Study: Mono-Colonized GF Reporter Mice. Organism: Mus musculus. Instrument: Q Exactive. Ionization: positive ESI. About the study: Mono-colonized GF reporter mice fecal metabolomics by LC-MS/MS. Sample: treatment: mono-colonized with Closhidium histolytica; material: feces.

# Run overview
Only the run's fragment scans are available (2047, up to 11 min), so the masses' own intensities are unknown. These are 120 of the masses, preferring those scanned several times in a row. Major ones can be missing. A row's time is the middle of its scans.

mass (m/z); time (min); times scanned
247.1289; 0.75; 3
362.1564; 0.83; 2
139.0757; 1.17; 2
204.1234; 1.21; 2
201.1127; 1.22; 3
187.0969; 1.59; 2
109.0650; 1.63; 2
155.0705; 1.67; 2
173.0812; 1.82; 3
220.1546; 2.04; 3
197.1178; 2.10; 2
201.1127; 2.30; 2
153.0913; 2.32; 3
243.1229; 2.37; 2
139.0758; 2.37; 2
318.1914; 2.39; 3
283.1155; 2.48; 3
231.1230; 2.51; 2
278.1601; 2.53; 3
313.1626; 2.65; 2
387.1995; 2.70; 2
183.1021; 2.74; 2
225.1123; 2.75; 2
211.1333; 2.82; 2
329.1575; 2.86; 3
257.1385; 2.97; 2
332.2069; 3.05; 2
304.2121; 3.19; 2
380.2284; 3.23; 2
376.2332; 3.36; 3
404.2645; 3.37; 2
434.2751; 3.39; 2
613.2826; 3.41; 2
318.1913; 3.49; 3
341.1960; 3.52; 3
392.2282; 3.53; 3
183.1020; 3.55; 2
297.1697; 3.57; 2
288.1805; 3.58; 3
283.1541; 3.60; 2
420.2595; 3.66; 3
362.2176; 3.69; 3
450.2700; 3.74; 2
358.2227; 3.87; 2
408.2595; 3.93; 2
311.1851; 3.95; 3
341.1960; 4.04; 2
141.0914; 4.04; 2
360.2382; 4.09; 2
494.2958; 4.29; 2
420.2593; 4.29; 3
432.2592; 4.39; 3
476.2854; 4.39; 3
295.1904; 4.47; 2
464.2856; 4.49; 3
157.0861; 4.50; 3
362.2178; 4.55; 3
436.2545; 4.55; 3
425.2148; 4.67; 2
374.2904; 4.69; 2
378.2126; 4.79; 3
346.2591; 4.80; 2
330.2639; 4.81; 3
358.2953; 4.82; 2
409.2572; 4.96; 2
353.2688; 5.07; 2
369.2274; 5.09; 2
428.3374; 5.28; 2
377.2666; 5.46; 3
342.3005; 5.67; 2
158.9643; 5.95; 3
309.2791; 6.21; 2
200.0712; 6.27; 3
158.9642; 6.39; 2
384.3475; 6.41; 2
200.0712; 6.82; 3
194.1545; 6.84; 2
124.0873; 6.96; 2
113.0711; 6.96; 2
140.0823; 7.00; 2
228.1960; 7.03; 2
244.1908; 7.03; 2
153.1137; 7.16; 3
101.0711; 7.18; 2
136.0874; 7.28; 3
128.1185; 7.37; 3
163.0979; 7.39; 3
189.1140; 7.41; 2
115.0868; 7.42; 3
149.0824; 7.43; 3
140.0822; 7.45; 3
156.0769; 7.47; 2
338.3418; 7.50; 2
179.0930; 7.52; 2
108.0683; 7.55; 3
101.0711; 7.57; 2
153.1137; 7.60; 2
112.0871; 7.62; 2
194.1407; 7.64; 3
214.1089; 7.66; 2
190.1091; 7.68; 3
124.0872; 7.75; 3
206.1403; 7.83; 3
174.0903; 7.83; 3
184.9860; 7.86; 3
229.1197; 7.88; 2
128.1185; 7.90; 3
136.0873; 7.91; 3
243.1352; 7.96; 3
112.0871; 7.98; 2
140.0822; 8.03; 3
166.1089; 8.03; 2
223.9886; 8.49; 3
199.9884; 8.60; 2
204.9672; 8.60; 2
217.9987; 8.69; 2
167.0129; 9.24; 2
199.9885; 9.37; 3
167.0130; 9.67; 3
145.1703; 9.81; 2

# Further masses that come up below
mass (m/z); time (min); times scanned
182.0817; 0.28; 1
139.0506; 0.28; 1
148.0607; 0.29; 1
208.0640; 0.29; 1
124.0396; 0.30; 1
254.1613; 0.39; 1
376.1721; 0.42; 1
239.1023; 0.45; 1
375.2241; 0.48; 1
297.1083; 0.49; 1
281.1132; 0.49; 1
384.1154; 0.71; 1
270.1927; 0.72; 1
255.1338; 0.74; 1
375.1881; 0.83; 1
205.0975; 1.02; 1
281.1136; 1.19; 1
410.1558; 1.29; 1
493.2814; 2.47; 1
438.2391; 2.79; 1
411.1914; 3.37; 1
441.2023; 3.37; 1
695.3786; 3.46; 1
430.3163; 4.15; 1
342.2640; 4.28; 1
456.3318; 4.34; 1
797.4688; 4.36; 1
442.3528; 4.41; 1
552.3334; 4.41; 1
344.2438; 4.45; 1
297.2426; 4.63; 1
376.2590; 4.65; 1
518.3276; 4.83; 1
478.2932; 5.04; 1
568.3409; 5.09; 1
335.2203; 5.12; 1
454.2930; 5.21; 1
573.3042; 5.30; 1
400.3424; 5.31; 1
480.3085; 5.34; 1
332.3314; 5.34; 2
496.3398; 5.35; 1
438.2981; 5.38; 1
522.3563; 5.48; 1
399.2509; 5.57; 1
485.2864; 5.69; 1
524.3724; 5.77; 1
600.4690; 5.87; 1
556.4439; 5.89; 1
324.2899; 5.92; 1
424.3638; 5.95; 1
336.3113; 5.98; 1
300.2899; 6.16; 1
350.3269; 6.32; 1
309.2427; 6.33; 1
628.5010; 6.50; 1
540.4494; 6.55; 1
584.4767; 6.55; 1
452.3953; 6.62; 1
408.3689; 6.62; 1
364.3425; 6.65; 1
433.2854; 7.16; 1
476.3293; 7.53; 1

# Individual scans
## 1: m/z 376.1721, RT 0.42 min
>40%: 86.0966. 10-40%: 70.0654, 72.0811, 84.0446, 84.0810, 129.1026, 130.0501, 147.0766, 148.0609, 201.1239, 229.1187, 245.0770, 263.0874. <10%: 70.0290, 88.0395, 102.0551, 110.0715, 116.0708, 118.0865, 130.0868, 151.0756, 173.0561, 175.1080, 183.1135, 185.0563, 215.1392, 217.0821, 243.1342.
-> Tentatively Ile-Glu-Asp, CCC(C)C(N)C(=O)NC(CCC(=O)O)C(=O)NC(CC(=O)O)C(=O)O or a related isomer (C15H25N3O8, [M+H]+).
Annotated peaks:
70.0290 C3H4NO+
70.0654 C4H8N+
72.0811 C4H10N+
84.0446 C4H6NO+
84.0810 C5H10N+
86.0966 C5H12N+
88.0395 C3H6NO2+
102.0551 C4H8NO2+
110.0715 C5H8N3+
116.0708 C5H10NO2+
118.0865 C5H12NO2+
129.1026 C6H13N2O+
130.0501 C5H8NO3+
130.0868 C6H12NO2+
147.0766 C5H11N2O3+
148.0609 C5H10NO4+
151.0756 C9H11O2+
173.0561 C6H9N2O4+
175.1080 C7H15N2O3+
183.1135 C9H15N2O2+
185.0563 C7H9N2O4+
201.1239 C9H17N2O3+
215.1392 C10H19N2O3+
217.0821 C8H13N2O5+
229.1187 C10H17N2O4+
243.1342 C11H19N2O4+
245.0770 C9H13N2O6+
263.0874 C9H15N2O7+
Candidates for C15H25N3O8 [M+H]+, with the chance of each:
Ile-Glu-Asp, CCC(C)C(N)C(=O)NC(CCC(=O)O)C(=O)NC(CC(=O)O)C(=O)O 0.33
Leu-Glu-Asp, CC(C)CC(N)C(=O)NC(CCC(=O)O)C(=O)NC(CC(=O)O)C(=O)O 0.05
other 0.62

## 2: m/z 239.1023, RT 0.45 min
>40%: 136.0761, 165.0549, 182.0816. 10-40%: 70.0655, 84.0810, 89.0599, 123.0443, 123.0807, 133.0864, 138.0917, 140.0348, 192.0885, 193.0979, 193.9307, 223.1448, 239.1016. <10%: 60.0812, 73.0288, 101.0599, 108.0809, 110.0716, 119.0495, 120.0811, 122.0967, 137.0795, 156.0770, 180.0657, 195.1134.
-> [M+H]+ of C11H14N2O4; probably Gly-Tyr, NCC(=O)NC(Cc1ccc(O)cc1)C(=O)O or a near isomer. Class: Carboxylic acids and derivatives.
Annotated peaks:
60.0812 C3H10N+
70.0655 C4H8N+
73.0288 C3H5O2+
84.0810 C5H10N+
89.0599 C4H9O2+
101.0599 C5H9O2+
108.0809 C7H10N+
119.0495 C8H7O+
120.0811 C8H10N+
122.0967 C8H12N+
123.0443 C7H7O2+
136.0761 C8H10NO+
138.0917 C8H12NO+
140.0348 C6H6NO3+
165.0549 C9H9O3+
180.0657 C9H10NO3+
182.0816 C9H12NO3+
193.0979 C10H13N2O2+
195.1134 C10H15N2O2+
239.1016 C11H15N2O4+ (precursor)

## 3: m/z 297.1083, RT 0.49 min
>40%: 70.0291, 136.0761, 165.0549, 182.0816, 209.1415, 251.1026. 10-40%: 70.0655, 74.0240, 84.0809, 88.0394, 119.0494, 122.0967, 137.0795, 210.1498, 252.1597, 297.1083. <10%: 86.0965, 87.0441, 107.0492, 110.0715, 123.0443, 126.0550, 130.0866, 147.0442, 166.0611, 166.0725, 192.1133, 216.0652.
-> Tentatively NC(CC(=O)NC(Cc1ccc(O)cc1)C(=O)O)C(=O)O (C13H16N2O6, [M+H]+).
Annotated peaks:
70.0291 C3H4NO+
70.0655 C4H8N+
74.0240 C2H4NO2+
84.0809 C5H10N+
86.0965 C5H12N+
87.0441 C4H7O2+
88.0394 C3H6NO2+
107.0492 C7H7O+
119.0494 C8H7O+
122.0967 C8H12N+
123.0443 C7H7O2+
126.0550 C6H8NO2+
130.0866 C6H12NO2+
136.0761 C8H10NO+
147.0442 C9H7O2+
165.0549 C9H9O3+
182.0816 C9H12NO3+
216.0652 C12H10NO3+
251.1026 C12H15N2O4+
297.1083 C13H17N2O6+ (precursor)
Candidates for C13H16N2O6 [M+H]+, with the chance of each:
NC(CC(=O)NC(Cc1ccc(O)cc1)C(=O)O)C(=O)O 0.58
Aspartyltyrosine, NC(CC(=O)O)C(=O)NC(Cc1ccc(O)cc1)C(=O)O 0.09
other 0.33

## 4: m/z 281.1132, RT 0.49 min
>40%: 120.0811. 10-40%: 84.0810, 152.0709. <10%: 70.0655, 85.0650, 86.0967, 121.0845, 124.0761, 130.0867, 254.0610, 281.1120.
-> Tentatively H-phe-asp-oh, NC(Cc1ccccc1)C(=O)NC(CC(=O)O)C(=O)O or a related isomer (C13H16N2O5, [M+H]+). This scan alone may not settle the call.
Annotated peaks:
70.0655 C4H8N+
84.0810 C5H10N+
86.0967 C5H12N+
120.0811 C8H10N+
124.0761 C7H10NO+
130.0867 C6H12NO2+
152.0709 C8H10NO2+
281.1120 C13H17N2O5+ (precursor)

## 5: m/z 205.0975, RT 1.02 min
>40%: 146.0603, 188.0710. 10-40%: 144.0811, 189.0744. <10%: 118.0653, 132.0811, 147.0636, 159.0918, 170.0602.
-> [M+H]+, C11H12N2O2, NC(Cc1c[nH]c2ccccc12)C(=O)O, Tryptophan [level 2] Alternative with the same formula: O=C(O)CNCc1c[nH]c2ccccc12.
Annotated peaks:
118.0653 C8H8N+
132.0811 C9H10N+
144.0811 C10H10N+
146.0603 C9H8NO+
159.0918 C10H11N2+
170.0602 C11H8NO+
188.0710 C11H10NO2+

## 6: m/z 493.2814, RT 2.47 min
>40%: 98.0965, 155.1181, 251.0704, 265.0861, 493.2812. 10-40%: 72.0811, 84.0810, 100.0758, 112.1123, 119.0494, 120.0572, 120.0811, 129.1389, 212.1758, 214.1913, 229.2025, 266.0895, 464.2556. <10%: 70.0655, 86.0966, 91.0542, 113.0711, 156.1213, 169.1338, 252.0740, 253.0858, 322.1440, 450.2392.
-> Tentatively O=C1C2c3cc(ccc3OC2c2ccc(O)cc2)C2CC(O)=NCCCN1CCCCNCCCN2 or a related isomer (C28H36N4O4, [M+H]+).
Annotated peaks:
70.0655 C4H8N+
72.0811 C4H10N+
84.0810 C5H10N+
86.0966 C5H12N+
91.0542 C7H7+
98.0965 C6H12N+
100.0758 C5H10NO+
112.1123 C7H14N+
113.0711 C5H9N2O+
119.0494 C8H7O+
120.0572 C8H8O+•
120.0811 C8H10N+
129.1389 C7H17N2+
155.1181 C8H15N2O+
169.1338 C9H17N2O+
212.1758 C11H22N3O+
214.1913 C11H24N3O+
229.2025 C11H25N4O+
251.0704 C16H11O3+
253.0858 C16H13O3+
265.0861 C17H13O3+
322.1440 C20H20NO3+
450.2392 C26H32N3O4+
464.2556 C27H34N3O4+
493.2812 C28H37N4O4+ (precursor)
Candidates for C28H36N4O4 [M+H]+, with the chance of each:
O=C1C2c3cc(ccc3OC2c2ccc(O)cc2)C2CC(O)=NCCCN1CCCCNCCCN2 0.37
O=C1CC2NCCCCNCCCN(CCCN1)C(=O)C1c3cc2ccc3OC1c1ccc(O)cc1 0.08
O=C1CC2NCCCNCCCCN(CCCN1)C(=O)C=Cc1ccc(O)c(c1)Oc1ccc2cc1 0.08
O=C1CC2NCCCNCCCCN(CCCN1)C(=O)C1c3c(cccc32)OC1c1ccc(O)cc1 0.06
other 0.41

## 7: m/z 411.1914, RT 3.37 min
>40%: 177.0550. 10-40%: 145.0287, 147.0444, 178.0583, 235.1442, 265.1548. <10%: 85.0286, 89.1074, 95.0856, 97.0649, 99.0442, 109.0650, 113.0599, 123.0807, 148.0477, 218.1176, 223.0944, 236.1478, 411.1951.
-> Tentatively COc1cc(C=CC(=O)NCCCCNC(=O)C=Cc2ccc(O)cc2)ccc1O (C23H26N2O5, [M+H]+).
Annotated peaks:
97.0649 C6H9O+
99.0442 C5H7O2+
145.0287 C9H5O2+
147.0444 C9H7O2+
177.0550 C10H9O3+
218.1176 C13H16NO2+
235.1442 C13H19N2O2+
265.1548 C14H21N2O3+
411.1951 C23H27N2O5+ (precursor)
Candidates for C23H26N2O5 [M+H]+, with the chance of each:
COc1cc(C=CC(=O)NCCCCNC(=O)C=Cc2ccc(O)cc2)ccc1O 0.70
Coumaroyl feruloylputrescine, COc1cc(C=CC(=O)N(CCCCN)C(=O)C=Cc2ccc(O)cc2)ccc1O 0.04
other 0.26

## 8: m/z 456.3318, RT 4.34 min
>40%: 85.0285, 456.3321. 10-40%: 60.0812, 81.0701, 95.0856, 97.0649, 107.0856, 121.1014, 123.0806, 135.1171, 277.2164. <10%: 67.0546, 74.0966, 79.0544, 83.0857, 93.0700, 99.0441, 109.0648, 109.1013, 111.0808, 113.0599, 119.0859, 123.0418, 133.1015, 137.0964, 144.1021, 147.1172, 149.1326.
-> Lipid: CAR 18:2;O2 (C25H45NO6, [M+H]+).
Annotated peaks:
60.0812 C3H10N+
67.0546 C5H7+
74.0966 C4H12N+
79.0544 C6H7+
81.0701 C6H9+
83.0857 C6H11+
85.0285 C4H5O2+
93.0700 C7H9+
95.0856 C7H11+
97.0649 C6H9O+
99.0441 C5H7O2+
107.0856 C8H11+
109.0648 C7H9O+
109.1013 C8H13+
111.0808 C7H11O+
113.0599 C6H9O2+
119.0859 C9H11+
133.1015 C10H13+
135.1171 C10H15+
144.1021 C7H14NO2+
147.1172 C11H15+
149.1326 C11H17+
277.2164 C18H29O2+
456.3321 C25H46NO6+ (precursor)

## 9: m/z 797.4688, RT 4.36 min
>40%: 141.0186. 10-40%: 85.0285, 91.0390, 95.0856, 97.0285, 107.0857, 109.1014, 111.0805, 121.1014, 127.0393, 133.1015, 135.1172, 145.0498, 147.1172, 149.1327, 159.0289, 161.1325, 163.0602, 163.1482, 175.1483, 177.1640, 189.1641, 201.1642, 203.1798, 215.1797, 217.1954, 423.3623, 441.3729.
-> Tentatively Soyasaponin III, CC1(C)CC(O)C2(C)CCC3(C)C(=CCC4C5(C)CCC(OC6OC(C(=O)O)C(O)C(O)C6OC6OC(CO)C(O)C(O)C6O)C(C)(CO)C5CCC43C)C2C1 or a related isomer (C42H68O14, [M+H]+).
Annotated peaks:
85.0285 C4H5O2+
91.0390 C3H7O3+
95.0856 C7H11+
97.0285 C5H5O2+
107.0857 C8H11+
109.1014 C8H13+
111.0805 C7H11O+
127.0393 C6H7O3+
133.1015 C10H13+
135.1172 C10H15+
141.0186 C6H5O4+
145.0498 C6H9O4+
147.1172 C11H15+
149.1327 C11H17+
159.0289 C6H7O5+
161.1325 C12H17+
163.0602 C6H11O5+
163.1482 C12H19+
175.1483 C13H19+
177.1640 C13H21+
189.1641 C14H21+
201.1642 C15H21+
203.1798 C15H23+
215.1797 C16H23+
217.1954 C16H25+
423.3623 C30H47O+
441.3729 C30H49O2+
Candidates for C42H68O14 [M+H]+, with the chance of each:
Soyasaponin III, CC1(C)CC(O)C2(C)CCC3(C)C(=CCC4C5(C)CCC(OC6OC(C(=O)O)C(O)C(O)C6OC6OC(CO)C(O)C(O)C6O)C(C)(CO)C5CCC43C)C2C1 0.29
other 0.71

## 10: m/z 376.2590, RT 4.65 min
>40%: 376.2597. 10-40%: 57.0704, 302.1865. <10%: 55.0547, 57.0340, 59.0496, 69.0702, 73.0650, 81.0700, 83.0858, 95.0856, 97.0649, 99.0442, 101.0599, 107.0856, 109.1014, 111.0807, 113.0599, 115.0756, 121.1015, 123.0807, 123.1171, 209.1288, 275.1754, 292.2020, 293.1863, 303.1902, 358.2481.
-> Tentatively CC(C)(C)C(=O)Nc1cc(NC(=O)C(C)(C)C)cc(NC(=O)C(C)(C)C)c1 (C21H33N3O3, [M+H]+).
Annotated peaks:
55.0547 C4H7+
57.0340 C3H5O+
57.0704 C4H9+
59.0496 C3H7O+
69.0702 C5H9+
73.0650 C4H9O+
81.0700 C6H9+
83.0858 C6H11+
95.0856 C7H11+
97.0649 C6H9O+
99.0442 C5H7O2+
101.0599 C5H9O2+
107.0856 C8H11+
109.1014 C8H13+
111.0807 C7H11O+
113.0599 C6H9O2+
115.0756 C6H11O2+
123.1171 C9H15+
209.1288 C11H17N2O2+
275.1754 C16H23N2O2+
292.2020 C16H26N3O2+
293.1863 C16H25N2O3+
302.1865 C17H24N3O2+
358.2481 C21H32N3O2+
376.2597 C21H34N3O3+ (precursor)
Candidates for C21H33N3O3 [M+H]+, with the chance of each:
CC(C)(C)C(=O)Nc1cc(NC(=O)C(C)(C)C)cc(NC(=O)C(C)(C)C)c1 0.57
CC(C)(C)C(=O)Nc1cccc(NC(=O)C(C)(C)C)c1NC(=O)C(C)(C)C 0.04
other 0.39

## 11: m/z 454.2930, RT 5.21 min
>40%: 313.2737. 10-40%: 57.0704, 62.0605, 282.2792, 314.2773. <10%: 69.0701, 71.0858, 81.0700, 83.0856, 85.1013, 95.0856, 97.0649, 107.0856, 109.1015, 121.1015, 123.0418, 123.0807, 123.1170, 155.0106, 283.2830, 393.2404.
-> LPE 16:0, C21H44NO7P, [M+H]+; lysophosphatidylethanolamine by its class-specific fragments.
Annotated peaks:
57.0704 C4H9+
62.0605 C2H8NO+
71.0858 C5H11+
81.0700 C6H9+
83.0856 C6H11+
85.1013 C6H13+
95.0856 C7H11+
97.0649 C6H9O+
109.1015 C8H13+
123.1170 C9H15+
155.0106 C3H8O5P+
282.2792 C18H36NO+
313.2737 C19H37O3+

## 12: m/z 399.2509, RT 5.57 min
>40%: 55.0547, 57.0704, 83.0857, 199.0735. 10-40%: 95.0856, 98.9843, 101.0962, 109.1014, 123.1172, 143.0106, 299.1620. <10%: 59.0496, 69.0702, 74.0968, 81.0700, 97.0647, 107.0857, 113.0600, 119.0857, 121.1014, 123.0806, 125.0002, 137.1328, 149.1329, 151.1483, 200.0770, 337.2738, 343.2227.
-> Tri(butoxyethyl)phosphate, CCCCOCCOP(=O)(OCCOCCCC)OCCOCCCC; C18H39O7P, [M+H]+. No standard was run. Class: Organic phosphoric acids and derivatives.
Annotated peaks:
55.0547 C4H7+
57.0704 C4H9+ (*CCCC)
59.0496 C3H7O+
69.0702 C5H9+
81.0700 C6H9+
83.0857 C6H11+
95.0856 C7H11+
97.0647 C6H9O+
98.9843 H4O4P+
101.0962 C6H13O+ (*CCOCCCC)
107.0857 C8H11+
109.1014 C8H13+
113.0600 C6H9O2+
119.0857 C9H11+
123.1172 C9H15+
125.0002 C2H6O4P+
137.1328 C10H17+
143.0106 C2H8O5P+
149.1329 C11H17+
151.1483 C11H19+
199.0735 C6H16O5P+
299.1620 C12H28O6P+ (*OP(=O)(OCCOCCCC)OCCOCCCC)
Candidates for C18H39O7P [M+H]+, with the chance of each:
Tri(butoxyethyl)phosphate, CCCCOCCOP(=O)(OCCOCCCC)OCCOCCCC 0.93
other 0.07

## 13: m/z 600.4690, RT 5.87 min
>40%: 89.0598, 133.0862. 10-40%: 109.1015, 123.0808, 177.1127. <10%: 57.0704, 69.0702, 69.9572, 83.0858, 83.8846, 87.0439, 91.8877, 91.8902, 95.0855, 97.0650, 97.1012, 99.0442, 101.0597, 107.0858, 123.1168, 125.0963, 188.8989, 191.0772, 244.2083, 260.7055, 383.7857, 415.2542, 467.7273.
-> [M+NH4]+ of C30H62O10; probably Polidocanol, CCCCCCCCCCCCOCCOCCOCCOCCOCCOCCOCCOCCOCCO or a near isomer.
Annotated peaks:
57.0704 C4H9+
69.0702 C5H9+
83.0858 C6H11+
87.0439 C4H7O2+
89.0598 C4H9O2+
95.0855 C7H11+
97.0650 C6H9O+
97.1012 C7H13+
99.0442 C5H7O2+
101.0597 C5H9O2+
107.0858 C8H11+
109.1015 C8H13+
123.1168 C9H15+
125.0963 C8H13O+
133.0862 C6H13O3+
177.1127 C8H17O4+
415.2542 C18H39O10+

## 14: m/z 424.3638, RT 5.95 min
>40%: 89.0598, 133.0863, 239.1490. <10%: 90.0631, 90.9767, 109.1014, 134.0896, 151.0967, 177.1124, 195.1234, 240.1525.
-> [M+NH4]+ of C22H46O6; probably Laureth-5, CCCCCCCCCCCCOCCOCCOCCOCCOCCO or a near isomer.
Annotated peaks:
109.1014 C8H13+
151.0967 C6H15O4+
239.1490 C10H23O6+
Candidates for C22H46O6 [M+NH4]+, with the chance of each:
Laureth-5, CCCCCCCCCCCCOCCOCCOCCOCCOCCO 0.49
CCCCCCCCCCC(C)OCCOCCOCCOCCOCCO 0.17
CCCCCCCCCC(CC)OCCOCCOCCOCCOCCO 0.09
CCCCCCCC(CCCC)OCCOCCOCCOCCOCCO 0.04
other 0.21

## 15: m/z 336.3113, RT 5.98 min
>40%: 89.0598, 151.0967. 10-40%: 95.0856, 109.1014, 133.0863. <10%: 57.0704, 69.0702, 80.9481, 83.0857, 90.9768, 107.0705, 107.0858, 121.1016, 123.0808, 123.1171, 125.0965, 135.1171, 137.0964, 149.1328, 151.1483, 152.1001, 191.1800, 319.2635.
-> Tentatively Triethylene Glycol Monododecyl Ether, CCCCCCCCCCCCOCCOCCOCCO or a related isomer (C18H38O4, [M+NH4]+).
Annotated peaks:
69.0702 C5H9+
83.0857 C6H11+
95.0856 C7H11+
107.0858 C8H11+
109.1014 C8H13+
123.1171 C9H15+
125.0965 C8H13O+
135.1171 C10H15+
149.1328 C11H17+
151.0967 C6H15O4+
151.1483 C11H19+

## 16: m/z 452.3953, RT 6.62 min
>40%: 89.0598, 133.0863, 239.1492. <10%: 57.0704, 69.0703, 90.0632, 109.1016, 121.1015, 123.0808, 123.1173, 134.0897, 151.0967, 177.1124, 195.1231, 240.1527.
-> [M+NH4]+ of C24H50O6; probably CCCCCCCCCCCCCCOCCOCCOCCOCCOCCO or a near isomer.
Annotated peaks:
109.1016 C8H13+
123.1173 C9H15+
151.0967 C6H15O4+
195.1231 C8H19O5+
239.1492 C10H23O6+

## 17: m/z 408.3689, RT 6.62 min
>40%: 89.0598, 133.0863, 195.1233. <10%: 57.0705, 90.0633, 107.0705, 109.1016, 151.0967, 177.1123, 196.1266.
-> Tentatively 2-[2-[2-(2-tetradecoxyethoxy)ethoxy]ethoxy]ethanol, CCCCCCCCCCCCCCOCCOCCOCCOCCO or a related isomer (C22H46O5, [M+NH4]+).
Annotated peaks:
107.0705 C4H11O3+
109.1016 C8H13+
151.0967 C6H15O4+
195.1233 C8H19O5+

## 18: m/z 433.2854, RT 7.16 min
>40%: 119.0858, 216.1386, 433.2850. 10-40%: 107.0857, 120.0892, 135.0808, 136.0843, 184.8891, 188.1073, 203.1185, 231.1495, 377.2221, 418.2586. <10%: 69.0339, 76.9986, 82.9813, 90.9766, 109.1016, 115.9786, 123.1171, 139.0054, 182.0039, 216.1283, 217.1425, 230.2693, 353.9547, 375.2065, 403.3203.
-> [M+H]+ of C28H36N2O2, probably CCOc1ccc2c(c1)C(C)=CC(C)(C)N2c1cc(OCC)cc2c1NC(C)(C)C=C2C.
Annotated peaks:
69.0339 C4H5O+
107.0857 C8H11+
109.1016 C8H13+
119.0858 C9H11+
123.1171 C9H15+
135.0808 C9H11O+
188.1073 C12H14NO+
203.1185 C12H15N2O+
216.1386 C14H18NO+
231.1495 C14H19N2O+
375.2065 C24H27N2O2+
377.2221 C24H29N2O2+
433.2850 C28H37N2O2+ (precursor)
Candidates for C28H36N2O2 [M+H]+, with the chance of each:
CCOc1ccc2c(c1)C(C)=CC(C)(C)N2c1cc(OCC)cc2c1NC(C)(C)C=C2C 0.73
other 0.27

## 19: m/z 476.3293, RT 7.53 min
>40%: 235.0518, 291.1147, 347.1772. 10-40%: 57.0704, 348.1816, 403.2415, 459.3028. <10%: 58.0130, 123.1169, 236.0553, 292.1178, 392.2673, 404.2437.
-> Tentatively bis(2,4-ditert-butylphenyl) hydrogen phosphite, CC(C)(C)c1ccc(OP(O)Oc2ccc(C(C)(C)C)cc2C(C)(C)C)c(C(C)(C)C)c1 (C28H43O3P, [M+NH4]+).
Annotated peaks:
57.0704 C4H9+
123.1169 C9H15+
235.0518 C12H12O3P+
291.1147 C16H20O3P+
347.1772 C20H28O3P+
403.2415 C24H36O3P+
459.3028 C28H44O3P+
Candidates for C28H43O3P [M+NH4]+, with the chance of each:
bis(2,4-ditert-butylphenyl) hydrogen phosphite, CC(C)(C)c1ccc(OP(O)Oc2ccc(C(C)(C)C)cc2C(C)(C)C)c(C(C)(C)C)c1 0.59
other 0.41

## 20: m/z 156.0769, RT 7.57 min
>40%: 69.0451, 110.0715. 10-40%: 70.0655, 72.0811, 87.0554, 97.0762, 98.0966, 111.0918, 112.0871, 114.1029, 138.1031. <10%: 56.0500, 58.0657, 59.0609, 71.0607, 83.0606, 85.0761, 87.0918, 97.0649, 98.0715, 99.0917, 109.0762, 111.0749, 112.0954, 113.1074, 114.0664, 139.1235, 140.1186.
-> Tentatively histidine, NC(Cc1c[nH]cn1)C(=O)O (C6H9N3O2, [M+H]+).
Annotated peaks:
56.0500 C3H6N+
58.0657 C3H8N+
59.0609 C2H7N2+
69.0451 C3H5N2+
70.0655 C4H8N+
71.0607 C3H7N2+
72.0811 C4H10N+
83.0606 C4H7N2+
85.0761 C4H9N2+
87.0554 C3H7N2O+
97.0762 C5H9N2+
98.0715 C4H8N3+
110.0715 C5H8N3+
112.0871 C5H10N3+
114.0664 C4H8N3O+
Candidates for C6H9N3O2 [M+H]+, with the chance of each:
histidine, NC(Cc1c[nH]cn1)C(=O)O 0.63
other 0.37

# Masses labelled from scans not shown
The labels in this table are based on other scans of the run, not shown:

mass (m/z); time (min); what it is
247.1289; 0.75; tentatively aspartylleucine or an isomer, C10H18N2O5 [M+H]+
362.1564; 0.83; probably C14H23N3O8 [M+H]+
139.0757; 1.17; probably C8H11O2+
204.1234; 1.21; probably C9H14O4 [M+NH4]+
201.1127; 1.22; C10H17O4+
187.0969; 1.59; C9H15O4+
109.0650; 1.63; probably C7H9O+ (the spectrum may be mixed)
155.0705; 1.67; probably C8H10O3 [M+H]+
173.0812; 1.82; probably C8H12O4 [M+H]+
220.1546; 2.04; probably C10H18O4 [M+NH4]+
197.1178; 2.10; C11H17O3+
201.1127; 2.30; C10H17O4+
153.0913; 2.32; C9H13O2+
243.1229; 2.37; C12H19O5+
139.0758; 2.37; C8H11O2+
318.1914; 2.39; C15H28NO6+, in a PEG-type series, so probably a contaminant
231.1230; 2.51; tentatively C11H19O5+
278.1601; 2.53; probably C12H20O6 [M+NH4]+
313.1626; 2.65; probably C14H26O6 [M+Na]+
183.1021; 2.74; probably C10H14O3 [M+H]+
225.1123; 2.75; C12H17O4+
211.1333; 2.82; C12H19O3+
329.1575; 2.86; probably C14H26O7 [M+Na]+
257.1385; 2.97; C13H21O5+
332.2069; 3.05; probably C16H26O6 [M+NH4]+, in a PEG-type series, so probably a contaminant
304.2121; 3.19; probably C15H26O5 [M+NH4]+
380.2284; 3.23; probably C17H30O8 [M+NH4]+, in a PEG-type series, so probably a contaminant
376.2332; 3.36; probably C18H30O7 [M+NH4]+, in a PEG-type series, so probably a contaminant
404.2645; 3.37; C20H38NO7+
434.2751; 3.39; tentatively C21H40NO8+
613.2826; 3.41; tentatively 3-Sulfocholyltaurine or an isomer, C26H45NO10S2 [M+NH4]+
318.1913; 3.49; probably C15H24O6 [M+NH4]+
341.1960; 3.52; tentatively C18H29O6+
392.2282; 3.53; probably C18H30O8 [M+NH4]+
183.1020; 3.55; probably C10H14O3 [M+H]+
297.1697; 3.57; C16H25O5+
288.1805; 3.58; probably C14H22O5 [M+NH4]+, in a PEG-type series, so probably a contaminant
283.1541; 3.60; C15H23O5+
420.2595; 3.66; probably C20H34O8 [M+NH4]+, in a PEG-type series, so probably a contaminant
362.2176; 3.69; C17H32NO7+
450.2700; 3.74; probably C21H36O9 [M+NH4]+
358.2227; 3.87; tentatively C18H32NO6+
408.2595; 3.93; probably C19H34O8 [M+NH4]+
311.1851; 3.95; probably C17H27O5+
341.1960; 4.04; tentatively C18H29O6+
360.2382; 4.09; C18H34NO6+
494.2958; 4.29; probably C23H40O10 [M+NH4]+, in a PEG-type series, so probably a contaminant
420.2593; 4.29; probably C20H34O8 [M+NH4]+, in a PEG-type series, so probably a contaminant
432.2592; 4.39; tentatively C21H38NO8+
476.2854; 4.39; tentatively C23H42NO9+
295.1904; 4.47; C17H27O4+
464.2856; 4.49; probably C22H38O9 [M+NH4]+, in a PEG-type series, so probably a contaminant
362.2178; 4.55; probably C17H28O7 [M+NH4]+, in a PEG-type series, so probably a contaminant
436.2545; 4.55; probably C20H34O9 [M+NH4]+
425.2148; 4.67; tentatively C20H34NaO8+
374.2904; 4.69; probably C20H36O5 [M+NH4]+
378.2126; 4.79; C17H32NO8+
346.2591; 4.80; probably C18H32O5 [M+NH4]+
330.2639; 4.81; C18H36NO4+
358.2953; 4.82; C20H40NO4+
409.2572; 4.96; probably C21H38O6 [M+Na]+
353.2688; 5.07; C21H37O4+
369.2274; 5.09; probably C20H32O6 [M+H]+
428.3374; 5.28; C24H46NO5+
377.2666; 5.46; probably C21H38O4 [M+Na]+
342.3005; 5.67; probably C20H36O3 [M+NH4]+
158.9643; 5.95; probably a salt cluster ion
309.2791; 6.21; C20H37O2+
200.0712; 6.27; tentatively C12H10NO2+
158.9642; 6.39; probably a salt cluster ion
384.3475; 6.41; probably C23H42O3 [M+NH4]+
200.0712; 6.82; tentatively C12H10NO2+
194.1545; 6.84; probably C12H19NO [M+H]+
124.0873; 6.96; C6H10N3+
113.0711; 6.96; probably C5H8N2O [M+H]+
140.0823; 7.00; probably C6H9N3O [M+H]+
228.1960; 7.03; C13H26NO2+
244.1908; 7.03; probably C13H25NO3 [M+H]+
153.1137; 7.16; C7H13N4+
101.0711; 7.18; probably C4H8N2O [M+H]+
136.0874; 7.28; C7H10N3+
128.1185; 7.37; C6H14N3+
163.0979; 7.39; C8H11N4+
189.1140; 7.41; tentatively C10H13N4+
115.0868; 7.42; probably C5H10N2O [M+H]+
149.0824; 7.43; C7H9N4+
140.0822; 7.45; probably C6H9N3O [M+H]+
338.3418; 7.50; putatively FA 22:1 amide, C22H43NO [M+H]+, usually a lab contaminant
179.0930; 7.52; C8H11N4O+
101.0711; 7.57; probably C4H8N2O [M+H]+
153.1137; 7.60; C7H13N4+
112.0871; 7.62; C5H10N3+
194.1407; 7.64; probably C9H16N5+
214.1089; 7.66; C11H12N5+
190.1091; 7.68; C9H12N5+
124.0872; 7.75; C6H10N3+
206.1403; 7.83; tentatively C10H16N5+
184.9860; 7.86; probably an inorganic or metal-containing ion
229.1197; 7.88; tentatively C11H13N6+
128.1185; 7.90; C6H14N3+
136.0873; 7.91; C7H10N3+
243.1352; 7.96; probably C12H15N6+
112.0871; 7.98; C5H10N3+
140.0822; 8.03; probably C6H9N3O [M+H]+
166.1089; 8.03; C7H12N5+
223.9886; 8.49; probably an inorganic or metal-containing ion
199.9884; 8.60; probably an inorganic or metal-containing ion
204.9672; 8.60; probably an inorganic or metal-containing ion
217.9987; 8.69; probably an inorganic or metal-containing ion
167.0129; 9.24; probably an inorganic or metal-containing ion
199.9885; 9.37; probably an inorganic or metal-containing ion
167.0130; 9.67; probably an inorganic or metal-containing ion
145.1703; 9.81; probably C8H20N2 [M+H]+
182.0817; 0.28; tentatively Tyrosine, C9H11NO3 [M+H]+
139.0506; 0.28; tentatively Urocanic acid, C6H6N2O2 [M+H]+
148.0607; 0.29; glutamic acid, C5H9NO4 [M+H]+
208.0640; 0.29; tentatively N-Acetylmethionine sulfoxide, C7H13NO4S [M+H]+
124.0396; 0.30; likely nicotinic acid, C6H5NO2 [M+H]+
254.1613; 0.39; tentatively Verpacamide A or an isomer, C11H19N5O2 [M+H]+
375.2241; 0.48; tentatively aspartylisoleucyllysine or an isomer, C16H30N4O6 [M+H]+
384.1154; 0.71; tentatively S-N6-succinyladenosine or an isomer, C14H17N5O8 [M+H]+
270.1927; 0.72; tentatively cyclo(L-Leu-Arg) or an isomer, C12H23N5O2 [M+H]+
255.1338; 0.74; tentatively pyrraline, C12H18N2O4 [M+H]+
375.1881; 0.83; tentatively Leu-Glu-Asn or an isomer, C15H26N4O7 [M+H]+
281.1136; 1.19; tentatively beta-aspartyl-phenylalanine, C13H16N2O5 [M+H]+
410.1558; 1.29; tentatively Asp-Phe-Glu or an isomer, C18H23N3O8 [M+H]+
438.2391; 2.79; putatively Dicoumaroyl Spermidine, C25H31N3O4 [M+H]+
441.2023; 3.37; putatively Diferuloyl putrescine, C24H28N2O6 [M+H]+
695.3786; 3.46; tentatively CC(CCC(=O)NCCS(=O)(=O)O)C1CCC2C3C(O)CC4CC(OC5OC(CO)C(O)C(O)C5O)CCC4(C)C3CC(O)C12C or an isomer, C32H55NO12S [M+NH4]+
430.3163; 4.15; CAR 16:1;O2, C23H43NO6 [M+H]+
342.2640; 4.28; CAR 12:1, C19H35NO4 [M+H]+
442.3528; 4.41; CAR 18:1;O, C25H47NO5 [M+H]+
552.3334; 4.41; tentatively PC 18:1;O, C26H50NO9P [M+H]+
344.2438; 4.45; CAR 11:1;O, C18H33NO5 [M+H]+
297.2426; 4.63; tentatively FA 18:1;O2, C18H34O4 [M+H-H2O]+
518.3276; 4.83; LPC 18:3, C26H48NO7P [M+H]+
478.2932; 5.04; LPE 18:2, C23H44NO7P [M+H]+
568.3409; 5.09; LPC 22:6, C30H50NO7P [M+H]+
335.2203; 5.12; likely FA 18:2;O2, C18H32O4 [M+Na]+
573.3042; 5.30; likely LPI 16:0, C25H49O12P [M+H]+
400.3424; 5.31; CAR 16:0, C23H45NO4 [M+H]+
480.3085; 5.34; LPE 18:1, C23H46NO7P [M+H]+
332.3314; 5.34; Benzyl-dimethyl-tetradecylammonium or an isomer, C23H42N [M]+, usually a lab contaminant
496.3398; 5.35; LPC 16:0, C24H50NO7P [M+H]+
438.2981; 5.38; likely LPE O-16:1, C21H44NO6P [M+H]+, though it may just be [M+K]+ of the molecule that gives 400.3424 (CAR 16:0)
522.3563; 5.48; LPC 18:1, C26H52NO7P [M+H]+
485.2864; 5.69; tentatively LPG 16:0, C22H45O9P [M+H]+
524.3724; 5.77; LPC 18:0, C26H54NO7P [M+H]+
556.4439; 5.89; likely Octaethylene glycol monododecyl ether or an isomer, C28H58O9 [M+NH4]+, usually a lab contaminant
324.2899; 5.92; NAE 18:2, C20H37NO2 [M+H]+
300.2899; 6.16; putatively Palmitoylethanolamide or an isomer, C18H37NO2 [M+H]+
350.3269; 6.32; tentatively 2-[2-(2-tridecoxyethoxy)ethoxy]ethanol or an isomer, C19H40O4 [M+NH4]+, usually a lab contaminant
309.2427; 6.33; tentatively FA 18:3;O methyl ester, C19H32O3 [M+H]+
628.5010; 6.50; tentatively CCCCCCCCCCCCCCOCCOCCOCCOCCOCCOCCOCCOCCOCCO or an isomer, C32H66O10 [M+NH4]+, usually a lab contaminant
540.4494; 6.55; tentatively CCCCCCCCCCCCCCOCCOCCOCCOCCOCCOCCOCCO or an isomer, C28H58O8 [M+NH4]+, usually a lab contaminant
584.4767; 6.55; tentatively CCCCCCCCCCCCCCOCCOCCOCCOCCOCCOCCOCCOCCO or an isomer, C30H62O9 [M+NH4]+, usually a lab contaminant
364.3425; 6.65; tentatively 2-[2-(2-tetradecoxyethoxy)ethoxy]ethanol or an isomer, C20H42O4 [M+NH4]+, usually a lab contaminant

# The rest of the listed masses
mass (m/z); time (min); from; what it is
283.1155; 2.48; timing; probably [M+Na]+ of the molecule that gives 278.1601 (C12H20O6)
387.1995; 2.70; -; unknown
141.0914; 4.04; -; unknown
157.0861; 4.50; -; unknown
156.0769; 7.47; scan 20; tentatively histidine, C6H9N3O2 [M+H]+
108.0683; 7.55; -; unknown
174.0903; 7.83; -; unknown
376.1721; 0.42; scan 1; tentatively Ile-Glu-Asp or an isomer, C15H25N3O8 [M+H]+
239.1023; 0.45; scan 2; likely Gly-Tyr or an isomer, C11H14N2O4 [M+H]+
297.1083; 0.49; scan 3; tentatively NC(CC(=O)NC(Cc1ccc(O)cc1)C(=O)O)C(=O)O, C13H16N2O6 [M+H]+
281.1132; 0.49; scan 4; tentatively H-phe-asp-oh or an isomer, C13H16N2O5 [M+H]+
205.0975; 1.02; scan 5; putatively Tryptophan or an isomer, C11H12N2O2 [M+H]+
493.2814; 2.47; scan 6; tentatively O=C1C2c3cc(ccc3OC2c2ccc(O)cc2)C2CC(O)=NCCCN1CCCCNCCCN2 or an isomer, C28H36N4O4 [M+H]+
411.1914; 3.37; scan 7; tentatively COc1cc(C=CC(=O)NCCCCNC(=O)C=Cc2ccc(O)cc2)ccc1O, C23H26N2O5 [M+H]+
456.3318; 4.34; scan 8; CAR 18:2;O2, C25H45NO6 [M+H]+
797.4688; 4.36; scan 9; tentatively Soyasaponin III or an isomer, C42H68O14 [M+H]+
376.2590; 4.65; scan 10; tentatively CC(C)(C)C(=O)Nc1cc(NC(=O)C(C)(C)C)cc(NC(=O)C(C)(C)C)c1, C21H33N3O3 [M+H]+, usually a lab contaminant
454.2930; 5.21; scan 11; LPE 16:0, C21H44NO7P [M+H]+
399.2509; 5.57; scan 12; Tri(butoxyethyl)phosphate, C18H39O7P [M+H]+, usually a lab contaminant
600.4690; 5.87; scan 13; likely Polidocanol or an isomer, C30H62O10 [M+NH4]+, usually a lab contaminant
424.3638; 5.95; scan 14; likely Laureth-5 or an isomer, C22H46O6 [M+NH4]+, usually a lab contaminant
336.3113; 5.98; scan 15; tentatively Triethylene Glycol Monododecyl Ether or an isomer, C18H38O4 [M+NH4]+, usually a lab contaminant
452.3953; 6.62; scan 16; likely CCCCCCCCCCCCCCOCCOCCOCCOCCOCCO or an isomer, C24H50O6 [M+NH4]+, usually a lab contaminant
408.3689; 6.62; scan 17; tentatively 2-[2-[2-(2-tetradecoxyethoxy)ethoxy]ethoxy]ethanol or an isomer, C22H46O5 [M+NH4]+, usually a lab contaminant
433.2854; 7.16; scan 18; likely CCOc1ccc2c(c1)C(C)=CC(C)(C)N2c1cc(OCC)cc2c1NC(C)(C)C=C2C, C28H36N2O2 [M+H]+, usually a lab contaminant
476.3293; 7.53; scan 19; tentatively bis(2,4-ditert-butylphenyl) hydrogen phosphite, C28H43O3P [M+NH4]+, usually a lab contaminant

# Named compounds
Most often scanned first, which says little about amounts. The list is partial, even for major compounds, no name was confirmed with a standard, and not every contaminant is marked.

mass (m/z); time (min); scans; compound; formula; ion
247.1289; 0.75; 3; tentatively aspartylleucine or an isomer; C10H18N2O5; [M+H]+
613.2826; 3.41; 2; tentatively 3-Sulfocholyltaurine or an isomer; C26H45NO10S2; [M+NH4]+
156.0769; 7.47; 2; tentatively histidine; C6H9N3O2; [M+H]+
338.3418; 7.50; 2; putatively FA 22:1 amide, usually a lab contaminant; C22H43NO; [M+H]+
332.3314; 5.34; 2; Benzyl-dimethyl-tetradecylammonium or an isomer, usually a lab contaminant; C23H42N; [M]+
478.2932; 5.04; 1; LPE 18:2; C23H44NO7P; [M+H]+
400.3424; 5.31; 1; CAR 16:0; C23H45NO4; [M+H]+
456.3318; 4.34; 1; CAR 18:2;O2; C25H45NO6; [M+H]+
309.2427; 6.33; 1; tentatively FA 18:3;O methyl ester; C19H32O3; [M+H]+
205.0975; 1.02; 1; putatively Tryptophan or an isomer; C11H12N2O2; [M+H]+
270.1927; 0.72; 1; tentatively cyclo(L-Leu-Arg) or an isomer; C12H23N5O2; [M+H]+
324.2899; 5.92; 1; NAE 18:2; C20H37NO2; [M+H]+
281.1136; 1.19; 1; tentatively beta-aspartyl-phenylalanine; C13H16N2O5; [M+H]+
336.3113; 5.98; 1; tentatively Triethylene Glycol Monododecyl Ether or an isomer, usually a lab contaminant; C18H38O4; [M+NH4]+
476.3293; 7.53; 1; tentatively bis(2,4-ditert-butylphenyl) hydrogen phosphite, usually a lab contaminant; C28H43O3P; [M+NH4]+
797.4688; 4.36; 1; tentatively Soyasaponin III or an isomer; C42H68O14; [M+H]+
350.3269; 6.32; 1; tentatively 2-[2-(2-tridecoxyethoxy)ethoxy]ethanol or an isomer, usually a lab contaminant; C19H40O4; [M+NH4]+
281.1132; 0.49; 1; tentatively H-phe-asp-oh or an isomer; C13H16N2O5; [M+H]+
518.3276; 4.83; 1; LPC 18:3; C26H48NO7P; [M+H]+
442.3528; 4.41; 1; CAR 18:1;O; C25H47NO5; [M+H]+
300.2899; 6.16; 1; putatively Palmitoylethanolamide or an isomer; C18H37NO2; [M+H]+
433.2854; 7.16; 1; likely CCOc1ccc2c(c1)C(C)=CC(C)(C)N2c1cc(OCC)cc2c1NC(C)(C)C=C2C, usually a lab contaminant; C28H36N2O2; [M+H]+
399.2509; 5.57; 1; Tri(butoxyethyl)phosphate, usually a lab contaminant; C18H39O7P; [M+H]+
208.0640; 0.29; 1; tentatively N-Acetylmethionine sulfoxide; C7H13NO4S; [M+H]+
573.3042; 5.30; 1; likely LPI 16:0; C25H49O12P; [M+H]+
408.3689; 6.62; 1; tentatively 2-[2-[2-(2-tetradecoxyethoxy)ethoxy]ethoxy]ethanol or an isomer, usually a lab contaminant; C22H46O5; [M+NH4]+
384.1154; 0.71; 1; tentatively S-N6-succinyladenosine or an isomer; C14H17N5O8; [M+H]+
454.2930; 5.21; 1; LPE 16:0; C21H44NO7P; [M+H]+
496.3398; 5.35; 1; LPC 16:0; C24H50NO7P; [M+H]+
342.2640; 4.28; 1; CAR 12:1; C19H35NO4; [M+H]+
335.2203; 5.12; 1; likely FA 18:2;O2; C18H32O4; [M+Na]+
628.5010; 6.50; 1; tentatively CCCCCCCCCCCCCCOCCOCCOCCOCCOCCOCCOCCOCCOCCO or an isomer, usually a lab contaminant; C32H66O10; [M+NH4]+
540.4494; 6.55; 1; tentatively CCCCCCCCCCCCCCOCCOCCOCCOCCOCCOCCOCCO or an isomer, usually a lab contaminant; C28H58O8; [M+NH4]+
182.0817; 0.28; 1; tentatively Tyrosine; C9H11NO3; [M+H]+
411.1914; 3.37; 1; tentatively COc1cc(C=CC(=O)NCCCCNC(=O)C=Cc2ccc(O)cc2)ccc1O; C23H26N2O5; [M+H]+
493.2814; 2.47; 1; tentatively O=C1C2c3cc(ccc3OC2c2ccc(O)cc2)C2CC(O)=NCCCN1CCCCNCCCN2 or an isomer; C28H36N4O4; [M+H]+
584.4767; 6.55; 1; tentatively CCCCCCCCCCCCCCOCCOCCOCCOCCOCCOCCOCCOCCO or an isomer, usually a lab contaminant; C30H62O9; [M+NH4]+
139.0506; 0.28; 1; tentatively Urocanic acid; C6H6N2O2; [M+H]+
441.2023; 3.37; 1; putatively Diferuloyl putrescine; C24H28N2O6; [M+H]+
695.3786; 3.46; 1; tentatively CC(CCC(=O)NCCS(=O)(=O)O)C1CCC2C3C(O)CC4CC(OC5OC(CO)C(O)C(O)C5O)CCC4(C)C3CC(O)C12C or an isomer; C32H55NO12S; [M+NH4]+
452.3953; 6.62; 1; likely CCCCCCCCCCCCCCOCCOCCOCCOCCOCCO or an isomer, usually a lab contaminant; C24H50O6; [M+NH4]+
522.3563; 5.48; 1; LPC 18:1; C26H52NO7P; [M+H]+
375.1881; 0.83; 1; tentatively Leu-Glu-Asn or an isomer; C15H26N4O7; [M+H]+
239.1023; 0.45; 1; likely Gly-Tyr or an isomer; C11H14N2O4; [M+H]+
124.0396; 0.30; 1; likely nicotinic acid; C6H5NO2; [M+H]+
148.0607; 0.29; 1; glutamic acid; C5H9NO4; [M+H]+
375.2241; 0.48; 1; tentatively aspartylisoleucyllysine or an isomer; C16H30N4O6; [M+H]+
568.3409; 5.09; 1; LPC 22:6; C30H50NO7P; [M+H]+
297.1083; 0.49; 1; tentatively NC(CC(=O)NC(Cc1ccc(O)cc1)C(=O)O)C(=O)O; C13H16N2O6; [M+H]+
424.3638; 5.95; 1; likely Laureth-5 or an isomer, usually a lab contaminant; C22H46O6; [M+NH4]+
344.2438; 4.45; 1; CAR 11:1;O; C18H33NO5; [M+H]+
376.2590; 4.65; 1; tentatively CC(C)(C)C(=O)Nc1cc(NC(=O)C(C)(C)C)cc(NC(=O)C(C)(C)C)c1, usually a lab contaminant; C21H33N3O3; [M+H]+
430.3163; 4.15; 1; CAR 16:1;O2; C23H43NO6; [M+H]+
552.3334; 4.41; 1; tentatively PC 18:1;O; C26H50NO9P; [M+H]+
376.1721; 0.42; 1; tentatively Ile-Glu-Asp or an isomer; C15H25N3O8; [M+H]+
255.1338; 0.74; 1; tentatively pyrraline; C12H18N2O4; [M+H]+
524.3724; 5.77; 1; LPC 18:0; C26H54NO7P; [M+H]+
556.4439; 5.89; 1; likely Octaethylene glycol monododecyl ether or an isomer, usually a lab contaminant; C28H58O9; [M+NH4]+
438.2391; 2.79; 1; putatively Dicoumaroyl Spermidine; C25H31N3O4; [M+H]+
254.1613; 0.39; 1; tentatively Verpacamide A or an isomer; C11H19N5O2; [M+H]+
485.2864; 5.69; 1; tentatively LPG 16:0; C22H45O9P; [M+H]+
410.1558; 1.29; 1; tentatively Asp-Phe-Glu or an isomer; C18H23N3O8; [M+H]+
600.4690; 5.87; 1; likely Polidocanol or an isomer, usually a lab contaminant; C30H62O10; [M+NH4]+
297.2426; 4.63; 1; tentatively FA 18:1;O2; C18H34O4; [M+H-H2O]+
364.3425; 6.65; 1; tentatively 2-[2-(2-tetradecoxyethoxy)ethoxy]ethanol or an isomer, usually a lab contaminant; C20H42O4; [M+NH4]+
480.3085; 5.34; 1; LPE 18:1; C23H46NO7P; [M+H]+